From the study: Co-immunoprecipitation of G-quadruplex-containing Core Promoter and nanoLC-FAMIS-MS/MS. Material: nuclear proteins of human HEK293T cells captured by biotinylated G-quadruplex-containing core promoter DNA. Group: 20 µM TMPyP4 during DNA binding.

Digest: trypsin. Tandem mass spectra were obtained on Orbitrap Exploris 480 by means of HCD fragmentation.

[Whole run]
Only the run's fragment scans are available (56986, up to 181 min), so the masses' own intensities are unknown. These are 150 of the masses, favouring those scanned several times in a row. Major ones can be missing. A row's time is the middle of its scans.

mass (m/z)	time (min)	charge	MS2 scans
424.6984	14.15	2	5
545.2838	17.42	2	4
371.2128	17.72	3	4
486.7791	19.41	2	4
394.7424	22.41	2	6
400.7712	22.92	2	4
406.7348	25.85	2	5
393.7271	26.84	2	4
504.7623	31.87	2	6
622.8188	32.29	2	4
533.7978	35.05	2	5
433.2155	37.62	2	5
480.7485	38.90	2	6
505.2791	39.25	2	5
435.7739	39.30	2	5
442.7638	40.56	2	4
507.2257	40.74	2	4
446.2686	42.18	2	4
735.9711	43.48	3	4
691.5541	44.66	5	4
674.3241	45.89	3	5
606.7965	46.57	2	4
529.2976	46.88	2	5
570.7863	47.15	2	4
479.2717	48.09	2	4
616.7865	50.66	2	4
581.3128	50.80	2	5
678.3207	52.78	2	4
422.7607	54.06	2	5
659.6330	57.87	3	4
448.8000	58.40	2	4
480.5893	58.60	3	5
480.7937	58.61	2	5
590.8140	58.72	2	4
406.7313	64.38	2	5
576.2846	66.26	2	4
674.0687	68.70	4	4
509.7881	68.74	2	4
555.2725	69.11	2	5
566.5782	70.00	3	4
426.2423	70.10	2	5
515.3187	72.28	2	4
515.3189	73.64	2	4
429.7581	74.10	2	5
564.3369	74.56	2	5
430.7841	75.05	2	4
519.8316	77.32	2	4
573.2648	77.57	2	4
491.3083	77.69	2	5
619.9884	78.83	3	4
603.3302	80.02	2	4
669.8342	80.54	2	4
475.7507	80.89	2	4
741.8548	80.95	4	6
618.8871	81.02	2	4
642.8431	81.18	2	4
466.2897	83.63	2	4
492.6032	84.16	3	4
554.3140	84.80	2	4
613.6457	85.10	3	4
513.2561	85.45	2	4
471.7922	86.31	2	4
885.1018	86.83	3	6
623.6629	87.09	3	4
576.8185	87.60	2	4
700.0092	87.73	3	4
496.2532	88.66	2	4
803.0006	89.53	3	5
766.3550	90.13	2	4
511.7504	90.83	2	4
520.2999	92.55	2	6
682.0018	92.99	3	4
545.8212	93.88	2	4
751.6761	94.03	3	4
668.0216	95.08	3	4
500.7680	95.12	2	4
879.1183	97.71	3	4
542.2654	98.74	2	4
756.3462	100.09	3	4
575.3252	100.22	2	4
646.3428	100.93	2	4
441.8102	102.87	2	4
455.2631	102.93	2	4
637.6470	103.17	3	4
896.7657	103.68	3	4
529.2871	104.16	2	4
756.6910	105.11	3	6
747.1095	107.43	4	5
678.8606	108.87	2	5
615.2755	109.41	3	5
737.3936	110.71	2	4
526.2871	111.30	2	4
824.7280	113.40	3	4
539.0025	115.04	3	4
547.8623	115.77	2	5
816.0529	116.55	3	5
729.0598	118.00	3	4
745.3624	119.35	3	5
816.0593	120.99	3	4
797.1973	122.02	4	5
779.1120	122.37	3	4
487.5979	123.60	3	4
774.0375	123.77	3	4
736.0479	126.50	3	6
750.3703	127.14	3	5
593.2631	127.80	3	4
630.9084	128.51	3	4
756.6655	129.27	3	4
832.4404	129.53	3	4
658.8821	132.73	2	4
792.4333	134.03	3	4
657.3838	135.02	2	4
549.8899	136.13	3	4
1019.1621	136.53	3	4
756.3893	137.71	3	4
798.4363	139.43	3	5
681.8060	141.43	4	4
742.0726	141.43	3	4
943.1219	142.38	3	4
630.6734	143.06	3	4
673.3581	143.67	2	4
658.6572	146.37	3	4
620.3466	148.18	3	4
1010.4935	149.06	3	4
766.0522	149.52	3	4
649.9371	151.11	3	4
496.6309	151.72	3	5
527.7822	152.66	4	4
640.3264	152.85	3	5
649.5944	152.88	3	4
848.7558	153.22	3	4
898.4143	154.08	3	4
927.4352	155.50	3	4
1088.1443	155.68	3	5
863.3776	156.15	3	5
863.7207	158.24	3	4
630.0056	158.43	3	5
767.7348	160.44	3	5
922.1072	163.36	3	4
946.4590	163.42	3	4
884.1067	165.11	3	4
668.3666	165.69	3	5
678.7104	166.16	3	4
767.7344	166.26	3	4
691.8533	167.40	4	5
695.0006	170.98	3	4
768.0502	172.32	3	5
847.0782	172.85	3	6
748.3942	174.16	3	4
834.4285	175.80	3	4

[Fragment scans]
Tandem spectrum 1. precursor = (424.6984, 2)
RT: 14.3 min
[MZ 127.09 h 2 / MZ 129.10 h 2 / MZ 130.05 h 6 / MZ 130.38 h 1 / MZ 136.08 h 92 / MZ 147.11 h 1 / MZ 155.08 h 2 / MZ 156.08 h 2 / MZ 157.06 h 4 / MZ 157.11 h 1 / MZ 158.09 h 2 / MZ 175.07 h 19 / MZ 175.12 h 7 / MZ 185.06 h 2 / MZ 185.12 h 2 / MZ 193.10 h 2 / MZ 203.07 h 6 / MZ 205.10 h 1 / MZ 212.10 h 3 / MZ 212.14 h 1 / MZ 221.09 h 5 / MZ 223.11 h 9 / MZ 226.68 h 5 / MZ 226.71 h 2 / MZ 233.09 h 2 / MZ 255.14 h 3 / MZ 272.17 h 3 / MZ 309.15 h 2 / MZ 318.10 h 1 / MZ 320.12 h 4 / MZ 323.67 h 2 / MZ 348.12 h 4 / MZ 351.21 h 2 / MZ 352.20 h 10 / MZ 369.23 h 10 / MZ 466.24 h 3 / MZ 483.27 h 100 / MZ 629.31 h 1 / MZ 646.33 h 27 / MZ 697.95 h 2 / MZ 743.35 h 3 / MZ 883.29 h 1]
Best hit: DSYGGPPR
Estimated confidence: firm
From: RNA-binding motif protein, X chromosome (RBMX, P38159) (or a close relative)
Interpreted peaks:
175.12  y1
272.17  y2
369.23  y3
483.27  y5
646.33  y6
323.67  y6^2+
203.07  b2
157.11  y1-H2O
158.09  y1-NH3
255.14  y2-NH3
351.21  y3-H2O
352.20  y3-NH3
466.24  y5-NH3
629.31  y6-NH3
185.06  b2-H2O
348.12  b3-H2O
175.07  a2
127.09  int GP-CO
155.08  int GP
193.10  int YG-CO
212.10  int GGP
221.09  int YG
136.08  immonium Y

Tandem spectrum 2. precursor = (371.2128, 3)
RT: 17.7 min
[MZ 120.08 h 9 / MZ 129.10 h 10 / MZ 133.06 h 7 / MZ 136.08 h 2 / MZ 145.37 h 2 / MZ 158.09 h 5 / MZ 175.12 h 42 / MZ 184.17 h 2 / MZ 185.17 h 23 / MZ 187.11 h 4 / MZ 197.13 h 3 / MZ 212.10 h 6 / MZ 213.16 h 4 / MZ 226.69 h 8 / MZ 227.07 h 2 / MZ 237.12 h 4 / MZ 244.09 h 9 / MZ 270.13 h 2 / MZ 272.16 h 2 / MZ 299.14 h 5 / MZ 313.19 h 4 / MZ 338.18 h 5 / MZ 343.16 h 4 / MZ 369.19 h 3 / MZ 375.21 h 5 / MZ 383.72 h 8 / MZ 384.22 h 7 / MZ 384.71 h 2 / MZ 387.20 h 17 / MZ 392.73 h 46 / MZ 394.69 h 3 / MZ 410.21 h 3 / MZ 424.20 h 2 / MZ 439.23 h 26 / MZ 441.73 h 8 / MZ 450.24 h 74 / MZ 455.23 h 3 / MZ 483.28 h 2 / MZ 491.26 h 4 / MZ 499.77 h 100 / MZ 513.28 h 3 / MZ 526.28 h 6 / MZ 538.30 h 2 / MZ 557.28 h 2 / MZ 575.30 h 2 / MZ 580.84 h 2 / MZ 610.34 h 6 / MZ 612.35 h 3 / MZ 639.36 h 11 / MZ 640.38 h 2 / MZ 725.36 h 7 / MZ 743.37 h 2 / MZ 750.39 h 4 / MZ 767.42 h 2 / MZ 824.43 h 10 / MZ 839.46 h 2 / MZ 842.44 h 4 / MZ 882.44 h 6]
Best hit: IVDQIRPDR
Estimated confidence: firm
From: Probable ATP-dependent RNA helicase DDX17 (DDX17, Q92841) (or a close relative)
Interpreted peaks:
175.12  y1
387.20  y3
272.16  y4^2+
392.73  y6^2+
450.24  y7^2+
499.77  y8^2+
213.16  b2
158.09  y1-NH3
369.19  y3-H2O
526.28  y4-NH3
639.36  y5-NH3
767.42  y6-NH3
383.72  y6-H2O^2+
384.22  y6-NH3^2+
882.44  y7-NH3
441.73  y7-NH3^2+
491.26  y8-NH3^2+
185.17  a2
244.09  int DQ
343.16  int VDQ
513.28  int DQIR

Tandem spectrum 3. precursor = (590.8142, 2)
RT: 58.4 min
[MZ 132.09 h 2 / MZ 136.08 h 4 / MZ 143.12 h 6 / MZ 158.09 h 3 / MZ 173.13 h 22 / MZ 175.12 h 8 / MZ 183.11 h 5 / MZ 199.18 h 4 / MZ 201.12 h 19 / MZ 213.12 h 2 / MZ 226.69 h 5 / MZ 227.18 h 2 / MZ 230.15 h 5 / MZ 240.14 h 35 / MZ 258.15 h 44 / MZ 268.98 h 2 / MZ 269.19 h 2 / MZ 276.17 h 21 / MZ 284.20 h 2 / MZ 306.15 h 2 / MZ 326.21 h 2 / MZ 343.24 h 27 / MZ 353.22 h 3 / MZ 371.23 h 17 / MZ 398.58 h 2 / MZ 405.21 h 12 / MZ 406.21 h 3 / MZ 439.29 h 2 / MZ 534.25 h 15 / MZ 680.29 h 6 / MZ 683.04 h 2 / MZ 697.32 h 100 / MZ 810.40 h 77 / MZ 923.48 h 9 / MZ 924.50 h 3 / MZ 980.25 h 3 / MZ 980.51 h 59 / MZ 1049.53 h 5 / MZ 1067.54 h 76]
Best hit: ISGLIYEETR
Estimated confidence: firm
From: Histone H4 (H4C1, P62805)
Interpreted peaks:
175.12  y1
276.17  y2
405.21  y3
534.25  y4
697.32  y5
810.40  y6
923.48  y7
980.51  y8
1067.54  y9
201.12  b2
258.15  b3
371.23  b4
158.09  y1-NH3
680.29  y5-NH3
1049.53  y9-H2O
183.11  b2-H2O
240.14  b3-H2O
353.22  b4-H2O
173.13  a2
230.15  a3
343.24  a4
199.18  int LI-CO
227.18  int LI
284.20  int GLI
136.08  immonium Y

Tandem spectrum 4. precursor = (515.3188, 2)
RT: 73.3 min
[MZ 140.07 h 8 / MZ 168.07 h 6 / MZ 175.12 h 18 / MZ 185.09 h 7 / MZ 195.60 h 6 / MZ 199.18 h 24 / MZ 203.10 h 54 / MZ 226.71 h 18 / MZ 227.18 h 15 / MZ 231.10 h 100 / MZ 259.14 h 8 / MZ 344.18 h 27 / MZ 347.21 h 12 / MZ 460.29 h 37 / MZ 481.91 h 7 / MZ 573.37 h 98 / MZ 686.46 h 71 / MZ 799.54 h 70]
Best hit: TEIIILATR
Estimated confidence: firm
From: Small ribosomal subunit protein uS3 (RPS3, P23396)
Interpreted peaks:
175.12  y1
347.21  y3
460.29  y4
573.37  y5
686.46  y6
799.54  y7
231.10  b2
344.18  b3
259.14  y2-NH3
203.10  a2
199.18  int II-CO
227.18  int II

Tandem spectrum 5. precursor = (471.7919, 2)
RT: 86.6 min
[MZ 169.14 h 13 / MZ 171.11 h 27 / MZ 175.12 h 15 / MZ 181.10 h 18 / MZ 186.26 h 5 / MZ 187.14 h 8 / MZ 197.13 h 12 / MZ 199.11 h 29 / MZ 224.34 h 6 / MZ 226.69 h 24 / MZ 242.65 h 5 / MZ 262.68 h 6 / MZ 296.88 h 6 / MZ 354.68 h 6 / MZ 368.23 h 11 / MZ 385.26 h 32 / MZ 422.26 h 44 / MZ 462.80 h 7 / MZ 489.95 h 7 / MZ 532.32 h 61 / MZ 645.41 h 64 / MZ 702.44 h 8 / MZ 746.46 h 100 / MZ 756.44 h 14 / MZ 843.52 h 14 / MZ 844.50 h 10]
Best hit: VPTIFPLR
Estimated confidence: firm
From: THAP domain-containing protein 11 (THAP11, Q96EK4)
Interpreted peaks:
175.12  y1
385.26  y3
532.32  y4
645.41  y5
746.46  y6
843.52  y7
422.26  y7^2+
197.13  b2
368.23  y3-NH3
169.14  a2
171.11  int PT-CO
181.10  int PT-H2O
199.11  int PT

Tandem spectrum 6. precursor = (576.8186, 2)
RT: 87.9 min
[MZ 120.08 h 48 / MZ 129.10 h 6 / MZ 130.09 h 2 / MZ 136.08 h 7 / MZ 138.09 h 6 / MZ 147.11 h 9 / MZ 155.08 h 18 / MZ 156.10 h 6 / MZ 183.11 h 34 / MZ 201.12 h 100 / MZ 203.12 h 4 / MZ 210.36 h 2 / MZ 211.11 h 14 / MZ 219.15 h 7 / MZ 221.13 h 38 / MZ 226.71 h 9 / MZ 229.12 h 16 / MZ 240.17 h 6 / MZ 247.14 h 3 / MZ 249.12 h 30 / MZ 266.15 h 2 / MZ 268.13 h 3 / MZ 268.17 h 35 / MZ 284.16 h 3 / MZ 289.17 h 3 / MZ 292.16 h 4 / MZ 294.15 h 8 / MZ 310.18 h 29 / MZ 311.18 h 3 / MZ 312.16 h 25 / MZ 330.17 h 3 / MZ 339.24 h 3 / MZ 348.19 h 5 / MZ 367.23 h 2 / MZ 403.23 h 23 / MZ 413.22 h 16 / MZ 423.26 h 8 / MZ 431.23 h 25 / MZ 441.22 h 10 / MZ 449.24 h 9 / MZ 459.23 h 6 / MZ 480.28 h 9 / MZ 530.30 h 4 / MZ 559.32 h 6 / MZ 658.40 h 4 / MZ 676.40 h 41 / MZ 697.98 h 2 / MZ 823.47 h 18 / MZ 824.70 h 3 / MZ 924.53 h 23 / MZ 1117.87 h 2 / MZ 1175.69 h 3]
Best hit: EVTFVPGLYK
Estimated confidence: firm
From: DNA topoisomerase 2-alpha (TOP2A, P11388) (or a close relative)
Interpreted peaks:
147.11  y1
310.18  y2
423.26  y3
480.28  y4
289.17  y5^2+
676.40  y6
823.47  y7
924.53  y8
229.12  b2
330.17  b3
129.10  y1-H2O
130.09  y1-NH3
292.16  y2-H2O
211.11  b2-H2O
312.16  b3-H2O
459.23  b4-H2O
201.12  a2
155.08  int PG
221.13  int TF-CO
249.12  int TF
268.17  int PGL
348.19  int VTF
367.23  int VPGL
431.23  int PGLY
120.08  immonium F
136.08  immonium Y

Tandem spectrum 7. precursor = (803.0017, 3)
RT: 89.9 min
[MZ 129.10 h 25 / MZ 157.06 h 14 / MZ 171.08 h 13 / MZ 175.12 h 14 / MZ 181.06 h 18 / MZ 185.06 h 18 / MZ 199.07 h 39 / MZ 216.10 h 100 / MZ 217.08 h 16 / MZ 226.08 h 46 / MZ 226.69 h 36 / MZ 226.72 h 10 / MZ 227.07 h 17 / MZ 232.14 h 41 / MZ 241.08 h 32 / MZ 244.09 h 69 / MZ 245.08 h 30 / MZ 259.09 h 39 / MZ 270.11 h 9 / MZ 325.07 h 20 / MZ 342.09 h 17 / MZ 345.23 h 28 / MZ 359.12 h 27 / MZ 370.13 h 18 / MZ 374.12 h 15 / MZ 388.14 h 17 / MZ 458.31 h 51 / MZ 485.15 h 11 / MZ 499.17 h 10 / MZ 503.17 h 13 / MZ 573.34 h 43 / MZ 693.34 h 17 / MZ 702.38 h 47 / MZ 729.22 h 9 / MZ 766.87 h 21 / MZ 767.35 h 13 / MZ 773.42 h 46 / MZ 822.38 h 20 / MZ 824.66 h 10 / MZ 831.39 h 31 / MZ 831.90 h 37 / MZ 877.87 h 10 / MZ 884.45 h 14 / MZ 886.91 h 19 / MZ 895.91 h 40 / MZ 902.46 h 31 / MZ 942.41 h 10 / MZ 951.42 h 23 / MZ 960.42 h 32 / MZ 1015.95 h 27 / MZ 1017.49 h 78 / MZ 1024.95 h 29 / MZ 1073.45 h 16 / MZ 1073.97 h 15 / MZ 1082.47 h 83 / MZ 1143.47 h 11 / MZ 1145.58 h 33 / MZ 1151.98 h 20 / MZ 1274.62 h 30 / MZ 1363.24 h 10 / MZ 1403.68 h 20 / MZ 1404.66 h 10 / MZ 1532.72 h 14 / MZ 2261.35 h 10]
Best hit: NEDEEEEEEEKDEAEDLLGR
Estimated confidence: firm
From: FACT complex subunit SPT16 (SUPT16H, Q9Y5B9)
Interpreted peaks:
175.12  y1
232.14  y2
345.23  y3
458.31  y4
573.34  y5
702.38  y6
773.42  y7
902.46  y8
1017.49  y9
1145.58  y10
1274.62  y11
1403.68  y12
1532.72  y13
766.87  y13^2+
831.39  y14^2+
895.91  y15^2+
960.42  y16^2+
1024.95  y17^2+
1082.47  y18^2+
244.09  b2
359.12  b3
884.45  y8-H2O
693.34  y12-H2O^2+
822.38  y14-H2O^2+
886.91  y15-H2O^2+
951.42  y16-H2O^2+
1015.95  y17-H2O^2+
1073.45  y18-H2O^2+
226.08  b2-H2O
227.07  b2-NH3
342.09  b3-NH3
729.22  b6-NH3
216.10  a2
217.08  int ED-CO
241.08  int EE-H2O
245.08  int ED
259.09  int EE
370.13  int EEE-H2O
374.12  int EDE
388.14  int EEE
831.90  y14^2+ isotope

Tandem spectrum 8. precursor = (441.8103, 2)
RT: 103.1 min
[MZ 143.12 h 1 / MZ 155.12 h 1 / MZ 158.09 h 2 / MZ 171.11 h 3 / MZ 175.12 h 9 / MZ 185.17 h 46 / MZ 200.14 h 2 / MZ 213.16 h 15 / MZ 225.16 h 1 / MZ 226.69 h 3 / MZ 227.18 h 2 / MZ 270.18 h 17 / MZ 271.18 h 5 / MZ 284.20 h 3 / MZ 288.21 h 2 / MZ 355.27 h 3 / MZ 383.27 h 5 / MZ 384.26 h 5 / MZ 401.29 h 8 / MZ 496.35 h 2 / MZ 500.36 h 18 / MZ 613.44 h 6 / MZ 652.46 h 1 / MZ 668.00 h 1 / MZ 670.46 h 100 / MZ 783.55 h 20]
Best hit: VLGLVLLR
Estimated confidence: firm
From: Small nuclear ribonucleoprotein-associated proteins B and B' (SNRPB, P14678) (or a close relative)
Interpreted peaks:
175.12  y1
288.21  y2
401.29  y3
500.36  y4
613.44  y5
670.46  y6
783.55  y7
213.16  b2
270.18  b3
383.27  b4
158.09  y1-NH3
271.18  y2-NH3
384.26  y3-NH3
185.17  a2
355.27  a4
143.12  int LG-CO
171.11  int LG
227.18  int LL
284.20  int LGL

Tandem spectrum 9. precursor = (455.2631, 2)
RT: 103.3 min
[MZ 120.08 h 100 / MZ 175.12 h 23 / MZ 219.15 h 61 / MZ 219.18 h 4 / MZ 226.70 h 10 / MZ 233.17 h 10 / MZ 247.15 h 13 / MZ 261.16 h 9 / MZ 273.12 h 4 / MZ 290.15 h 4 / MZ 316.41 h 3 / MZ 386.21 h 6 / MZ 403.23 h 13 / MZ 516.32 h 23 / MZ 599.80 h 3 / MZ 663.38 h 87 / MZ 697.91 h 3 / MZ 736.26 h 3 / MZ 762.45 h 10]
Best hit: FVFLLDR
Estimated confidence: firm
From: Protein flightless-1 homolog (FLII, Q13045)
Interpreted peaks:
175.12  y1
290.15  y2
403.23  y3
516.32  y4
663.38  y5
762.45  y6
247.15  b2
273.12  y2-NH3
386.21  y3-NH3
219.15  a2
233.17  int FL-CO
261.16  int FL
120.08  immonium F

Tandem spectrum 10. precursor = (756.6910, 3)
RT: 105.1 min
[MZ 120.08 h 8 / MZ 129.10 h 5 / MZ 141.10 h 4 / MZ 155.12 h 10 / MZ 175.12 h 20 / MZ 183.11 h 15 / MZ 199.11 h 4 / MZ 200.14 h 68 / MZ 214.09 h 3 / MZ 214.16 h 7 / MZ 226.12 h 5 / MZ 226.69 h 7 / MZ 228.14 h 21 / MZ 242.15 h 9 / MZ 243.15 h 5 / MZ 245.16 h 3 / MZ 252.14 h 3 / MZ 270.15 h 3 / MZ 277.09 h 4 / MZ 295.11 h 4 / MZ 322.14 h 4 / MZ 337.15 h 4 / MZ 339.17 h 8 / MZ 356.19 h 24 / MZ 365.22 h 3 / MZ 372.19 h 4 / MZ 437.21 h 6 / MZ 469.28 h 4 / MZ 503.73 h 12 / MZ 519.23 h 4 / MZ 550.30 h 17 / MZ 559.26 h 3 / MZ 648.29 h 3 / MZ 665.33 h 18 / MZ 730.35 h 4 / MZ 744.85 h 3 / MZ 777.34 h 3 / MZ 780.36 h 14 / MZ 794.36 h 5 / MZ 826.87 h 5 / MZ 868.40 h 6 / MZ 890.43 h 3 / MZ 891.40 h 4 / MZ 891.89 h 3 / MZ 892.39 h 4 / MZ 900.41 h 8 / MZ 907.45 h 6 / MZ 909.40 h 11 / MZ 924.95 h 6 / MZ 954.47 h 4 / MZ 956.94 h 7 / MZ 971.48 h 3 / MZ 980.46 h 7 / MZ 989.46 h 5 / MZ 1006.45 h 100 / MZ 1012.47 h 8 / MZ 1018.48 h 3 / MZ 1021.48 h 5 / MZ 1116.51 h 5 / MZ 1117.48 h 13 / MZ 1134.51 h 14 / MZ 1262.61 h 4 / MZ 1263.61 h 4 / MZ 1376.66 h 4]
Best hit: NLQLFM[+15.9949]ENKQPEDDLFDR
Estimated confidence: firm
From: DNA topoisomerase 1 (TOP1, P11387)
Interpreted peaks:
175.12  y1
437.21  y3
550.30  y4
665.33  y5
780.36  y6
909.40  y7
503.73  y8^2+
1134.51  y9
1376.66  y11
826.87  y13^2+
900.41  y14^2+
956.94  y15^2+
228.14  b2
356.19  b3
469.28  b4
1262.61  b10
744.85  b12^2+
648.29  y5-NH3
891.40  y7-H2O
1116.51  y9-H2O
1117.48  y9-NH3
868.40  y14-CH4SO^2+
891.89  y14-NH3^2+
1012.47  y16-NH3^2+
339.17  b3-NH3
989.46  b8-NH3
200.14  a2
214.16  int LQ-CO
226.12  int QP
242.15  int LQ
243.15  int NK
277.09  int M[+15.9949]E
295.11  int FM[+15.9949]
519.23  int M[+15.9949]ENK
120.08  immonium F
892.39  y14-NH3^2+ isotope
1263.61  b10 isotope

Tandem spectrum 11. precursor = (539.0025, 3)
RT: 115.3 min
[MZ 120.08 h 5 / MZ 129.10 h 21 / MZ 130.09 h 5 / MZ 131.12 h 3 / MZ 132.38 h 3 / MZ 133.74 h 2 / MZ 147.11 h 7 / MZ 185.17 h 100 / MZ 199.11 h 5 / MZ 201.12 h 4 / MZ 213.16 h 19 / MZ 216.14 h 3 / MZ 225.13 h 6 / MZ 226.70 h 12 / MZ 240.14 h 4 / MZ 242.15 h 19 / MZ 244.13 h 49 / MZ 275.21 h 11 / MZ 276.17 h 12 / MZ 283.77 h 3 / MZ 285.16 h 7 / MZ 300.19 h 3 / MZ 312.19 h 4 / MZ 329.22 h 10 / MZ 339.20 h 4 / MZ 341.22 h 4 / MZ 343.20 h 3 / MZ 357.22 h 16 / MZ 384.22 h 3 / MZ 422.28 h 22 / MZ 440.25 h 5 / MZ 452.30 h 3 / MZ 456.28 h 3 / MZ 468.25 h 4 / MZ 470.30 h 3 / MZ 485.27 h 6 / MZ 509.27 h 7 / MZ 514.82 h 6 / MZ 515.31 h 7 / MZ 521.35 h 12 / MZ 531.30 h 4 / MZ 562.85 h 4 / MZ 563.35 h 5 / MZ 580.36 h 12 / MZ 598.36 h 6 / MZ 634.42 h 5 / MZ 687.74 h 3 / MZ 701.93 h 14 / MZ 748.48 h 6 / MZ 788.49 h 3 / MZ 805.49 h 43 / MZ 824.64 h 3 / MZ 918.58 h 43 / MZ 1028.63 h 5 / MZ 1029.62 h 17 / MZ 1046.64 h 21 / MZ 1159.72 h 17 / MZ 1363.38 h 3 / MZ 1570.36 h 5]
Best hit: VISGVLQLGNIVFKK
Estimated confidence: firm
From: Myosin-9 (MYH9, P35579)
Interpreted peaks:
147.11  y1
275.21  y2
422.28  y3
521.35  y4
634.42  y5
748.48  y6
805.49  y7
918.58  y8
1046.64  y9
1159.72  y10
580.36  y10^2+
701.93  y13^2+
213.16  b2
300.19  b3
357.22  b4
456.28  b5
129.10  y1-H2O
130.09  y1-NH3
1029.62  y9-NH3
515.31  y9-NH3^2+
339.20  b4-H2O
185.17  a2
329.22  a4
201.12  int IS
242.15  int LQ
244.13  int SGV
276.17  int FK
285.16  int LGN
341.22  int VLQ
384.22  int GNIV
120.08  immonium F

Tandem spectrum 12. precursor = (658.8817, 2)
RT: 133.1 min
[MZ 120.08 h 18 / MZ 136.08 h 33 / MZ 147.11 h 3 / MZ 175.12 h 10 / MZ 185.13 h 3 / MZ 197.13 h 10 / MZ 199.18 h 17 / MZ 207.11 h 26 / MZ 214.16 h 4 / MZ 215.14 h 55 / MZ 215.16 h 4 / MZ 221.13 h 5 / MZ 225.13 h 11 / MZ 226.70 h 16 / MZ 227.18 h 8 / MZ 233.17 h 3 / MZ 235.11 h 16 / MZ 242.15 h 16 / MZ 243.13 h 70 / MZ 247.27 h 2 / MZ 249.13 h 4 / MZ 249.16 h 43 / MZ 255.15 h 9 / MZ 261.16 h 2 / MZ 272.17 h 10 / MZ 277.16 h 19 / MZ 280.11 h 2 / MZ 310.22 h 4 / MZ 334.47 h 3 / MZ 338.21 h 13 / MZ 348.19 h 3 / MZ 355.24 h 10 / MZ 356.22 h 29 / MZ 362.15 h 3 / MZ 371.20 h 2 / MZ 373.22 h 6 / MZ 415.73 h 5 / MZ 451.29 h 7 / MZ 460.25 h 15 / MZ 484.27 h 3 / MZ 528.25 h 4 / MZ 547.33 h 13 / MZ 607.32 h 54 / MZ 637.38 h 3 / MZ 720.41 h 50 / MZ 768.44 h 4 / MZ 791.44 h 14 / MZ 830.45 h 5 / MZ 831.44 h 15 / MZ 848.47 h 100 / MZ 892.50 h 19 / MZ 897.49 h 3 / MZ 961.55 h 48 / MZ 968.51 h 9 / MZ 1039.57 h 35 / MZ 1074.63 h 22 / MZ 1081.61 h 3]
Best hit: ELLIQIFSTPR
Estimated confidence: firm
From: Ribosome biogenesis protein BRX1 homolog (BRIX1, Q8TDN6)
Interpreted peaks:
175.12  y1
272.17  y2
373.22  y3
460.25  y4
607.32  y5
720.41  y6
848.47  y7
961.55  y8
1074.63  y9
243.13  b2
356.22  b3
255.15  y2-NH3
830.45  y7-H2O
831.44  y7-NH3
415.73  y7-H2O^2+
225.13  b2-H2O
338.21  b3-H2O
451.29  b4-H2O
215.14  a2
199.18  int LL-CO
207.11  int FS-CO
214.16  int IQ-CO
227.18  int LL
233.17  int IF-CO
235.11  int FS
242.15  int IQ
261.16  int IF
355.24  int LIQ
120.08  immonium F

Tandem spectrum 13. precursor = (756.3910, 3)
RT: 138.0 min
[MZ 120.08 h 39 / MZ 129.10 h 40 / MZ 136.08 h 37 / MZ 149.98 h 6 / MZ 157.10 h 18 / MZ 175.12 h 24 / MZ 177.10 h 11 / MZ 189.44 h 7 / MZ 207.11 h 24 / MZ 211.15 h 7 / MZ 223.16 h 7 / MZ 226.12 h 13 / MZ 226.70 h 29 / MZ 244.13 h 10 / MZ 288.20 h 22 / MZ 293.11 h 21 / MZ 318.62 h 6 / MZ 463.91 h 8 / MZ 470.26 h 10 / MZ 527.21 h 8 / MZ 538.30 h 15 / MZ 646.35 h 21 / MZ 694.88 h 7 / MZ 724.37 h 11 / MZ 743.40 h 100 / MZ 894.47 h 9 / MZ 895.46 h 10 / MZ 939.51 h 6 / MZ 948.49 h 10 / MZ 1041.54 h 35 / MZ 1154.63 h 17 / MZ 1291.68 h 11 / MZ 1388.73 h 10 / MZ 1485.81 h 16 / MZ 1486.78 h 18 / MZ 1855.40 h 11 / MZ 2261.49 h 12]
Best hit: GVSFYEVPPHLFAVADTVYR
Estimated confidence: firm
From: Unconventional myosin-Ic (MYO1C, O00159)
Interpreted peaks:
175.12  y1
538.30  y4
724.37  y6
894.47  y8
1041.54  y9
1154.63  y10
1291.68  y11
646.35  y11^2+
1388.73  y12
694.88  y12^2+
1485.81  y13
743.40  y13^2+
157.10  b2
244.13  b3
226.12  b3-H2O
129.10  a2
293.11  int YE
527.21  int SFYE
120.08  immonium F
136.08  immonium Y

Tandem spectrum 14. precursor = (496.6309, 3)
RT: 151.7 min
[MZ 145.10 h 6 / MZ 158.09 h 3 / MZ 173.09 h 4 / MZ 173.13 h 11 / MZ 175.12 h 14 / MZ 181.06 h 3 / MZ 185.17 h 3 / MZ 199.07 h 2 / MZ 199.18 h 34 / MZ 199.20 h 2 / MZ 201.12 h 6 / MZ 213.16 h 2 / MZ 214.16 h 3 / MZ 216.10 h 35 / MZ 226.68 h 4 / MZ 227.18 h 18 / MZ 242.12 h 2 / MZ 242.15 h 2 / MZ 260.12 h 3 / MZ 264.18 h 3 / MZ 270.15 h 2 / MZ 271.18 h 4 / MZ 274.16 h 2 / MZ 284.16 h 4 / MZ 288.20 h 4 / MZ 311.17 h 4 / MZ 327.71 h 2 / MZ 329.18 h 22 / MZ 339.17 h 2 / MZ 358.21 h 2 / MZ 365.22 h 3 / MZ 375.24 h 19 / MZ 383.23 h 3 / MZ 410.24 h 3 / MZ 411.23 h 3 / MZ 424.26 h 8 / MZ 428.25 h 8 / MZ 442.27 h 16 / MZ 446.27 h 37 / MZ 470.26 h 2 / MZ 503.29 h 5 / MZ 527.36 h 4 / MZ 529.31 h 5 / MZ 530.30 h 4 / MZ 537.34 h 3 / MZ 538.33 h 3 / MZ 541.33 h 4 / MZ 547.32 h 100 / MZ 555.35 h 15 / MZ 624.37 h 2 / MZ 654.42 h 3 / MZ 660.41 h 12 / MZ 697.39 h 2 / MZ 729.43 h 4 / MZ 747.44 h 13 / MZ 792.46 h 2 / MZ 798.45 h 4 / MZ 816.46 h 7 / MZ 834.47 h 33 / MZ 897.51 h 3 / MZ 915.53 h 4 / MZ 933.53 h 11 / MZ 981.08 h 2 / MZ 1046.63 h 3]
Best hit: LISQIVSSITASLR
Estimated confidence: firm
From: Tubulin alpha-1B chain (TUBA1B, P68363) (or a close relative)
Interpreted peaks:
175.12  y1
288.20  y2
375.24  y3
446.27  y4
547.32  y5
274.16  y5^2+
660.41  y6
747.44  y7
834.47  y8
933.53  y9
1046.63  y10
227.18  b2
442.27  b4
555.35  b5
654.42  b6
158.09  y1-NH3
271.18  y2-NH3
358.21  y3-NH3
529.31  y5-H2O
530.30  y5-NH3
729.43  y7-H2O
365.22  y7-H2O^2+
816.46  y8-H2O
915.53  y9-H2O
424.26  b4-H2O
537.34  b5-H2O
538.33  b5-NH3
199.18  a2
527.36  a5
145.10  int TA-CO
173.09  int TA
173.13  int IS-CO
185.17  int IV-CO
201.12  int IS
213.16  int IV
214.16  int QI-CO
216.10  int SQ
242.12  int TAS-H2O
242.15  int QI
260.12  int TAS
311.17  int ISQ-H2O
329.18  int ISQ
428.25  int SQIV

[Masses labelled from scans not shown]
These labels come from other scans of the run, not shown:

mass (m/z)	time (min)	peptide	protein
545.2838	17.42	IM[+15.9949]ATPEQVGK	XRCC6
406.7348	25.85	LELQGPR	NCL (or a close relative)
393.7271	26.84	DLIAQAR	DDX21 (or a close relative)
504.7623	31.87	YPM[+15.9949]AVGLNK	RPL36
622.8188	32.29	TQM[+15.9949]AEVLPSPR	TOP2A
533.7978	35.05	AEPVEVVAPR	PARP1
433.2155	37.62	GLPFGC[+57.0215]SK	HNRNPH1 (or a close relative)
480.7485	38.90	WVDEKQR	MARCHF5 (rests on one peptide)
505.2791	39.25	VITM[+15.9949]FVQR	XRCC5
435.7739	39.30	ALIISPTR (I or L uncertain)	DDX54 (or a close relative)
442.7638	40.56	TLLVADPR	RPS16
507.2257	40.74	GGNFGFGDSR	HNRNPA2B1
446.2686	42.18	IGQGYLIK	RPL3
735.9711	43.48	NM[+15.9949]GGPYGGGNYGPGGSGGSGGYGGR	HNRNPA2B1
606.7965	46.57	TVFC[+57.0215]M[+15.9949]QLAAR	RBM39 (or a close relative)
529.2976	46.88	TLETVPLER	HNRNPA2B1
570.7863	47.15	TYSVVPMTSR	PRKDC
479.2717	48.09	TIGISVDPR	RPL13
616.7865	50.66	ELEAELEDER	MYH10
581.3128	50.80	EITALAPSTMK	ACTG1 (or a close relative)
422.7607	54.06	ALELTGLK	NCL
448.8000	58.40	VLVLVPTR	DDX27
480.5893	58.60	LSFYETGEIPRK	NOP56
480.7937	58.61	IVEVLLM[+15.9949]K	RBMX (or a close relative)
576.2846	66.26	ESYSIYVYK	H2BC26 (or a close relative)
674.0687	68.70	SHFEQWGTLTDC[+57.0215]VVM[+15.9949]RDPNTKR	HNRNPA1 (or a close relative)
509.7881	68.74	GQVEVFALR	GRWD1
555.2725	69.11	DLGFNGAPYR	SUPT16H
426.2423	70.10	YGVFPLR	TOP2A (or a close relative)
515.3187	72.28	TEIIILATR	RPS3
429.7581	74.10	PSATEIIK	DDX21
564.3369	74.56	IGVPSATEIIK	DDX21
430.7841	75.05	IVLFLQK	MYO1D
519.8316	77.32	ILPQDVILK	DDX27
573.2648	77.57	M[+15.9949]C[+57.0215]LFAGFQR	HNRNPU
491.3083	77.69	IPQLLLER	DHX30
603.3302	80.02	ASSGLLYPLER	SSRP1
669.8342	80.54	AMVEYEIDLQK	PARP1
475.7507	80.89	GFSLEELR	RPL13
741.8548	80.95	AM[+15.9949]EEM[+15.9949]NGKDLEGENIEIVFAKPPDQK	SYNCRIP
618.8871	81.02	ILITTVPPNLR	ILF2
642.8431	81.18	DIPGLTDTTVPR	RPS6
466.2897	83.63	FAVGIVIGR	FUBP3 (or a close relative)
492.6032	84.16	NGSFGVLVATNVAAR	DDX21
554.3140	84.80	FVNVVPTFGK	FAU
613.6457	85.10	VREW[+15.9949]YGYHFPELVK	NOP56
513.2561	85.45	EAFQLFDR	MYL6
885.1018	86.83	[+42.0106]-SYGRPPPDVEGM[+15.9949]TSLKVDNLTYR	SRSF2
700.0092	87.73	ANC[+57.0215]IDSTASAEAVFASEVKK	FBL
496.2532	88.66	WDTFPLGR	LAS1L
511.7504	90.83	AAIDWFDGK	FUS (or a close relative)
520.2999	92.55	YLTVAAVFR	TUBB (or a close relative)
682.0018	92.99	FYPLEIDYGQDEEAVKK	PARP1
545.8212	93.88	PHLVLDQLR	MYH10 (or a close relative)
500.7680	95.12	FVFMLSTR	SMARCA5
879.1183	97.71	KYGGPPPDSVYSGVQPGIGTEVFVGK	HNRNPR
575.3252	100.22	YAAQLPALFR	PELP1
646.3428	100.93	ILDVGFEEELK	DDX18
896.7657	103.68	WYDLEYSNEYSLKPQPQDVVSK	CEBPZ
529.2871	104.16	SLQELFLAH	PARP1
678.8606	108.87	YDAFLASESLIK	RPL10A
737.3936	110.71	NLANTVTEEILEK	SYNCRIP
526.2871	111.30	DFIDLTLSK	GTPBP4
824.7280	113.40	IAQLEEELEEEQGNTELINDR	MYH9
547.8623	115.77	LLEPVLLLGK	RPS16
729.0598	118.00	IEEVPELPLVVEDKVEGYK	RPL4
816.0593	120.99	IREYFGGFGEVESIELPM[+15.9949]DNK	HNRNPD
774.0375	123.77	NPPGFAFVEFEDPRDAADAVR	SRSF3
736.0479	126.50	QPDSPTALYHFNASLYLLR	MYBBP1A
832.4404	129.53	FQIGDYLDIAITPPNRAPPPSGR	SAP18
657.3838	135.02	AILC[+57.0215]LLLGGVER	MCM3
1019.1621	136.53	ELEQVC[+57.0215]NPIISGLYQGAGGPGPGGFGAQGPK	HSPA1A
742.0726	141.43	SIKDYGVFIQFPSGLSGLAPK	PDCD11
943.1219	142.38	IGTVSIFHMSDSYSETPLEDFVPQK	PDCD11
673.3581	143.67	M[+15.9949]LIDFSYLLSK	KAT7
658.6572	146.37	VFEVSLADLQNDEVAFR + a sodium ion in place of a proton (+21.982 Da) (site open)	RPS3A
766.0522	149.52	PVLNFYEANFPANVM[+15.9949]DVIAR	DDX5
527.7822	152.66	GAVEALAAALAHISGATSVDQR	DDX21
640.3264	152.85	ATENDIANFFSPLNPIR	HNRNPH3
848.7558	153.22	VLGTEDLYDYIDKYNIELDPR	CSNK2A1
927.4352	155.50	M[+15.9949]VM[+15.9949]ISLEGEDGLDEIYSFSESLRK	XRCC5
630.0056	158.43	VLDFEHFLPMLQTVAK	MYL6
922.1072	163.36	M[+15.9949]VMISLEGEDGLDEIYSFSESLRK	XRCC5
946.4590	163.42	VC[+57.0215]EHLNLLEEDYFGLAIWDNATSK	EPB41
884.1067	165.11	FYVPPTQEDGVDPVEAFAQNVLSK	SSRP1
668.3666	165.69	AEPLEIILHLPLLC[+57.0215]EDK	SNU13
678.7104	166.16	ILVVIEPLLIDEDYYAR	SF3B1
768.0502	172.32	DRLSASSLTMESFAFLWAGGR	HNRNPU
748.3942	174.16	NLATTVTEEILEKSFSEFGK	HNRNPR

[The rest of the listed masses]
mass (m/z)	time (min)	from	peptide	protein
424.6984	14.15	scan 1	DSYGGPPR	RBMX (or a close relative)
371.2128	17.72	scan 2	IVDQIRPDR	DDX17 (or a close relative)
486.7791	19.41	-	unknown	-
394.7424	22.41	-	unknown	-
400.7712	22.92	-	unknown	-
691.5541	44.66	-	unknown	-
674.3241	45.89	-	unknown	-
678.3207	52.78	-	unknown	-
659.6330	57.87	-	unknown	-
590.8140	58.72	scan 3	ISGLIYEETR	H4C1
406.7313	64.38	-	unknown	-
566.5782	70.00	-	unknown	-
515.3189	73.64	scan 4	TEIIILATR	RPS3
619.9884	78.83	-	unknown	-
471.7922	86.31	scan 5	VPTIFPLR	THAP11
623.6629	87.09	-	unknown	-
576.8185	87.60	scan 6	EVTFVPGLYK	TOP2A (or a close relative)
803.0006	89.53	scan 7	NEDEEEEEEEKDEAEDLLGR	SUPT16H
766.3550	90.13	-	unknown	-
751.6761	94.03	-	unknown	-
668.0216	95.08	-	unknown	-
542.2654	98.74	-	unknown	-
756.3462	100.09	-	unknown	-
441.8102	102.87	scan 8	VLGLVLLR	SNRPB (or a close relative)
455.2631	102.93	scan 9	FVFLLDR	FLII
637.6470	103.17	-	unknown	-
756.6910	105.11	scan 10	NLQLFM[+15.9949]ENKQPEDDLFDR	TOP1
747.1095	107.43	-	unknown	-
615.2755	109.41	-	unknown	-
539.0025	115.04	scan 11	VISGVLQLGNIVFKK	MYH9
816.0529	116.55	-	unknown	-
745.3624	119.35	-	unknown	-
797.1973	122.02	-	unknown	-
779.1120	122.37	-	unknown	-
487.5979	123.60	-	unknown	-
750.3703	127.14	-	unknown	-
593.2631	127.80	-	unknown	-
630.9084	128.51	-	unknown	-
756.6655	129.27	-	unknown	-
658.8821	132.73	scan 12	ELLIQIFSTPR	BRIX1
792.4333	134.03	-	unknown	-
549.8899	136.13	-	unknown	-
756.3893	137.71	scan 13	GVSFYEVPPHLFAVADTVYR	MYO1C
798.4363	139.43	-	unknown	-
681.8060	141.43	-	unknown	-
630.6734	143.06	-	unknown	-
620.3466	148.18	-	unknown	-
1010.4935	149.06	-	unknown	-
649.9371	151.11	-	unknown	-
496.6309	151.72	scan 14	LISQIVSSITASLR	TUBA1B (or a close relative)
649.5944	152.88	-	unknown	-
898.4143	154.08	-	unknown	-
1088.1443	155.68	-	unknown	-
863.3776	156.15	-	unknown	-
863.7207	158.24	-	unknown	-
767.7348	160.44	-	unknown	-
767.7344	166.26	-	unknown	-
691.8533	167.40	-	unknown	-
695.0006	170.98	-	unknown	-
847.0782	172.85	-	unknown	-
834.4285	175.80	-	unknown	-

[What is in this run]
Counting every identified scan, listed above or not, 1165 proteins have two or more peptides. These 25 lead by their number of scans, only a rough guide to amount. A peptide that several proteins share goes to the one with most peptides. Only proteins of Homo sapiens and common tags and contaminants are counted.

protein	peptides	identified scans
X-ray repair cross-complementing protein 6 (XRCC6, P12956)	89	475
Poly [ADP-ribose] polymerase 1 (PARP1, P09874)	131	423
Myosin-10 (MYH10, P35580)	172	386
Actin, cytoplasmic 2 (ACTG1, P63261) (or a close relative)	73	371
FACT complex subunit SPT16 (SUPT16H, Q9Y5B9)	87	346
X-ray repair cross-complementing protein 5 (XRCC5, P13010)	70	314
Nucleolin (NCL, P19338)	70	291
DNA topoisomerase 2-alpha (TOP2A, P11388)	101	258
Heterogeneous nuclear ribonucleoproteins A2/B1 (HNRNPA2B1, P22626)	32	237
Myosin-9 (MYH9, P35579)	113	228
DNA-dependent protein kinase catalytic subunit (PRKDC, P78527)	148	215
ATP-dependent RNA helicase A (DHX9, Q08211)	61	204
DNA topoisomerase 2-beta (TOP2B, Q02880)	89	203
Probable ATP-dependent RNA helicase DDX17 (DDX17, Q92841)	59	158
H/ACA ribonucleoprotein complex subunit DKC1 (DKC1, O60832)	33	154
Protein RRP5 homolog (PDCD11, Q14690)	78	148
Alpha-actinin-4 (ACTN4, O43707)	59	148
rRNA 2'-O-methyltransferase fibrillarin (FBL, P22087)	28	148
DNA topoisomerase 1 (TOP1, P11387)	54	146
Heterogeneous nuclear ribonucleoprotein A1 (HNRNPA1, P09651)	27	144
Nucleolar RNA helicase 2 (DDX21, Q9NR30)	58	129
Unconventional myosin-XVIIIa (MYO18A, Q92614)	75	119
Heterogeneous nuclear ribonucleoprotein U (HNRNPU, Q00839)	46	117
Spectrin beta chain, non-erythrocytic 1 (SPTBN1, Q01082)	81	116
ATP-dependent RNA helicase DDX18 (DDX18, Q9NVP1)	40	113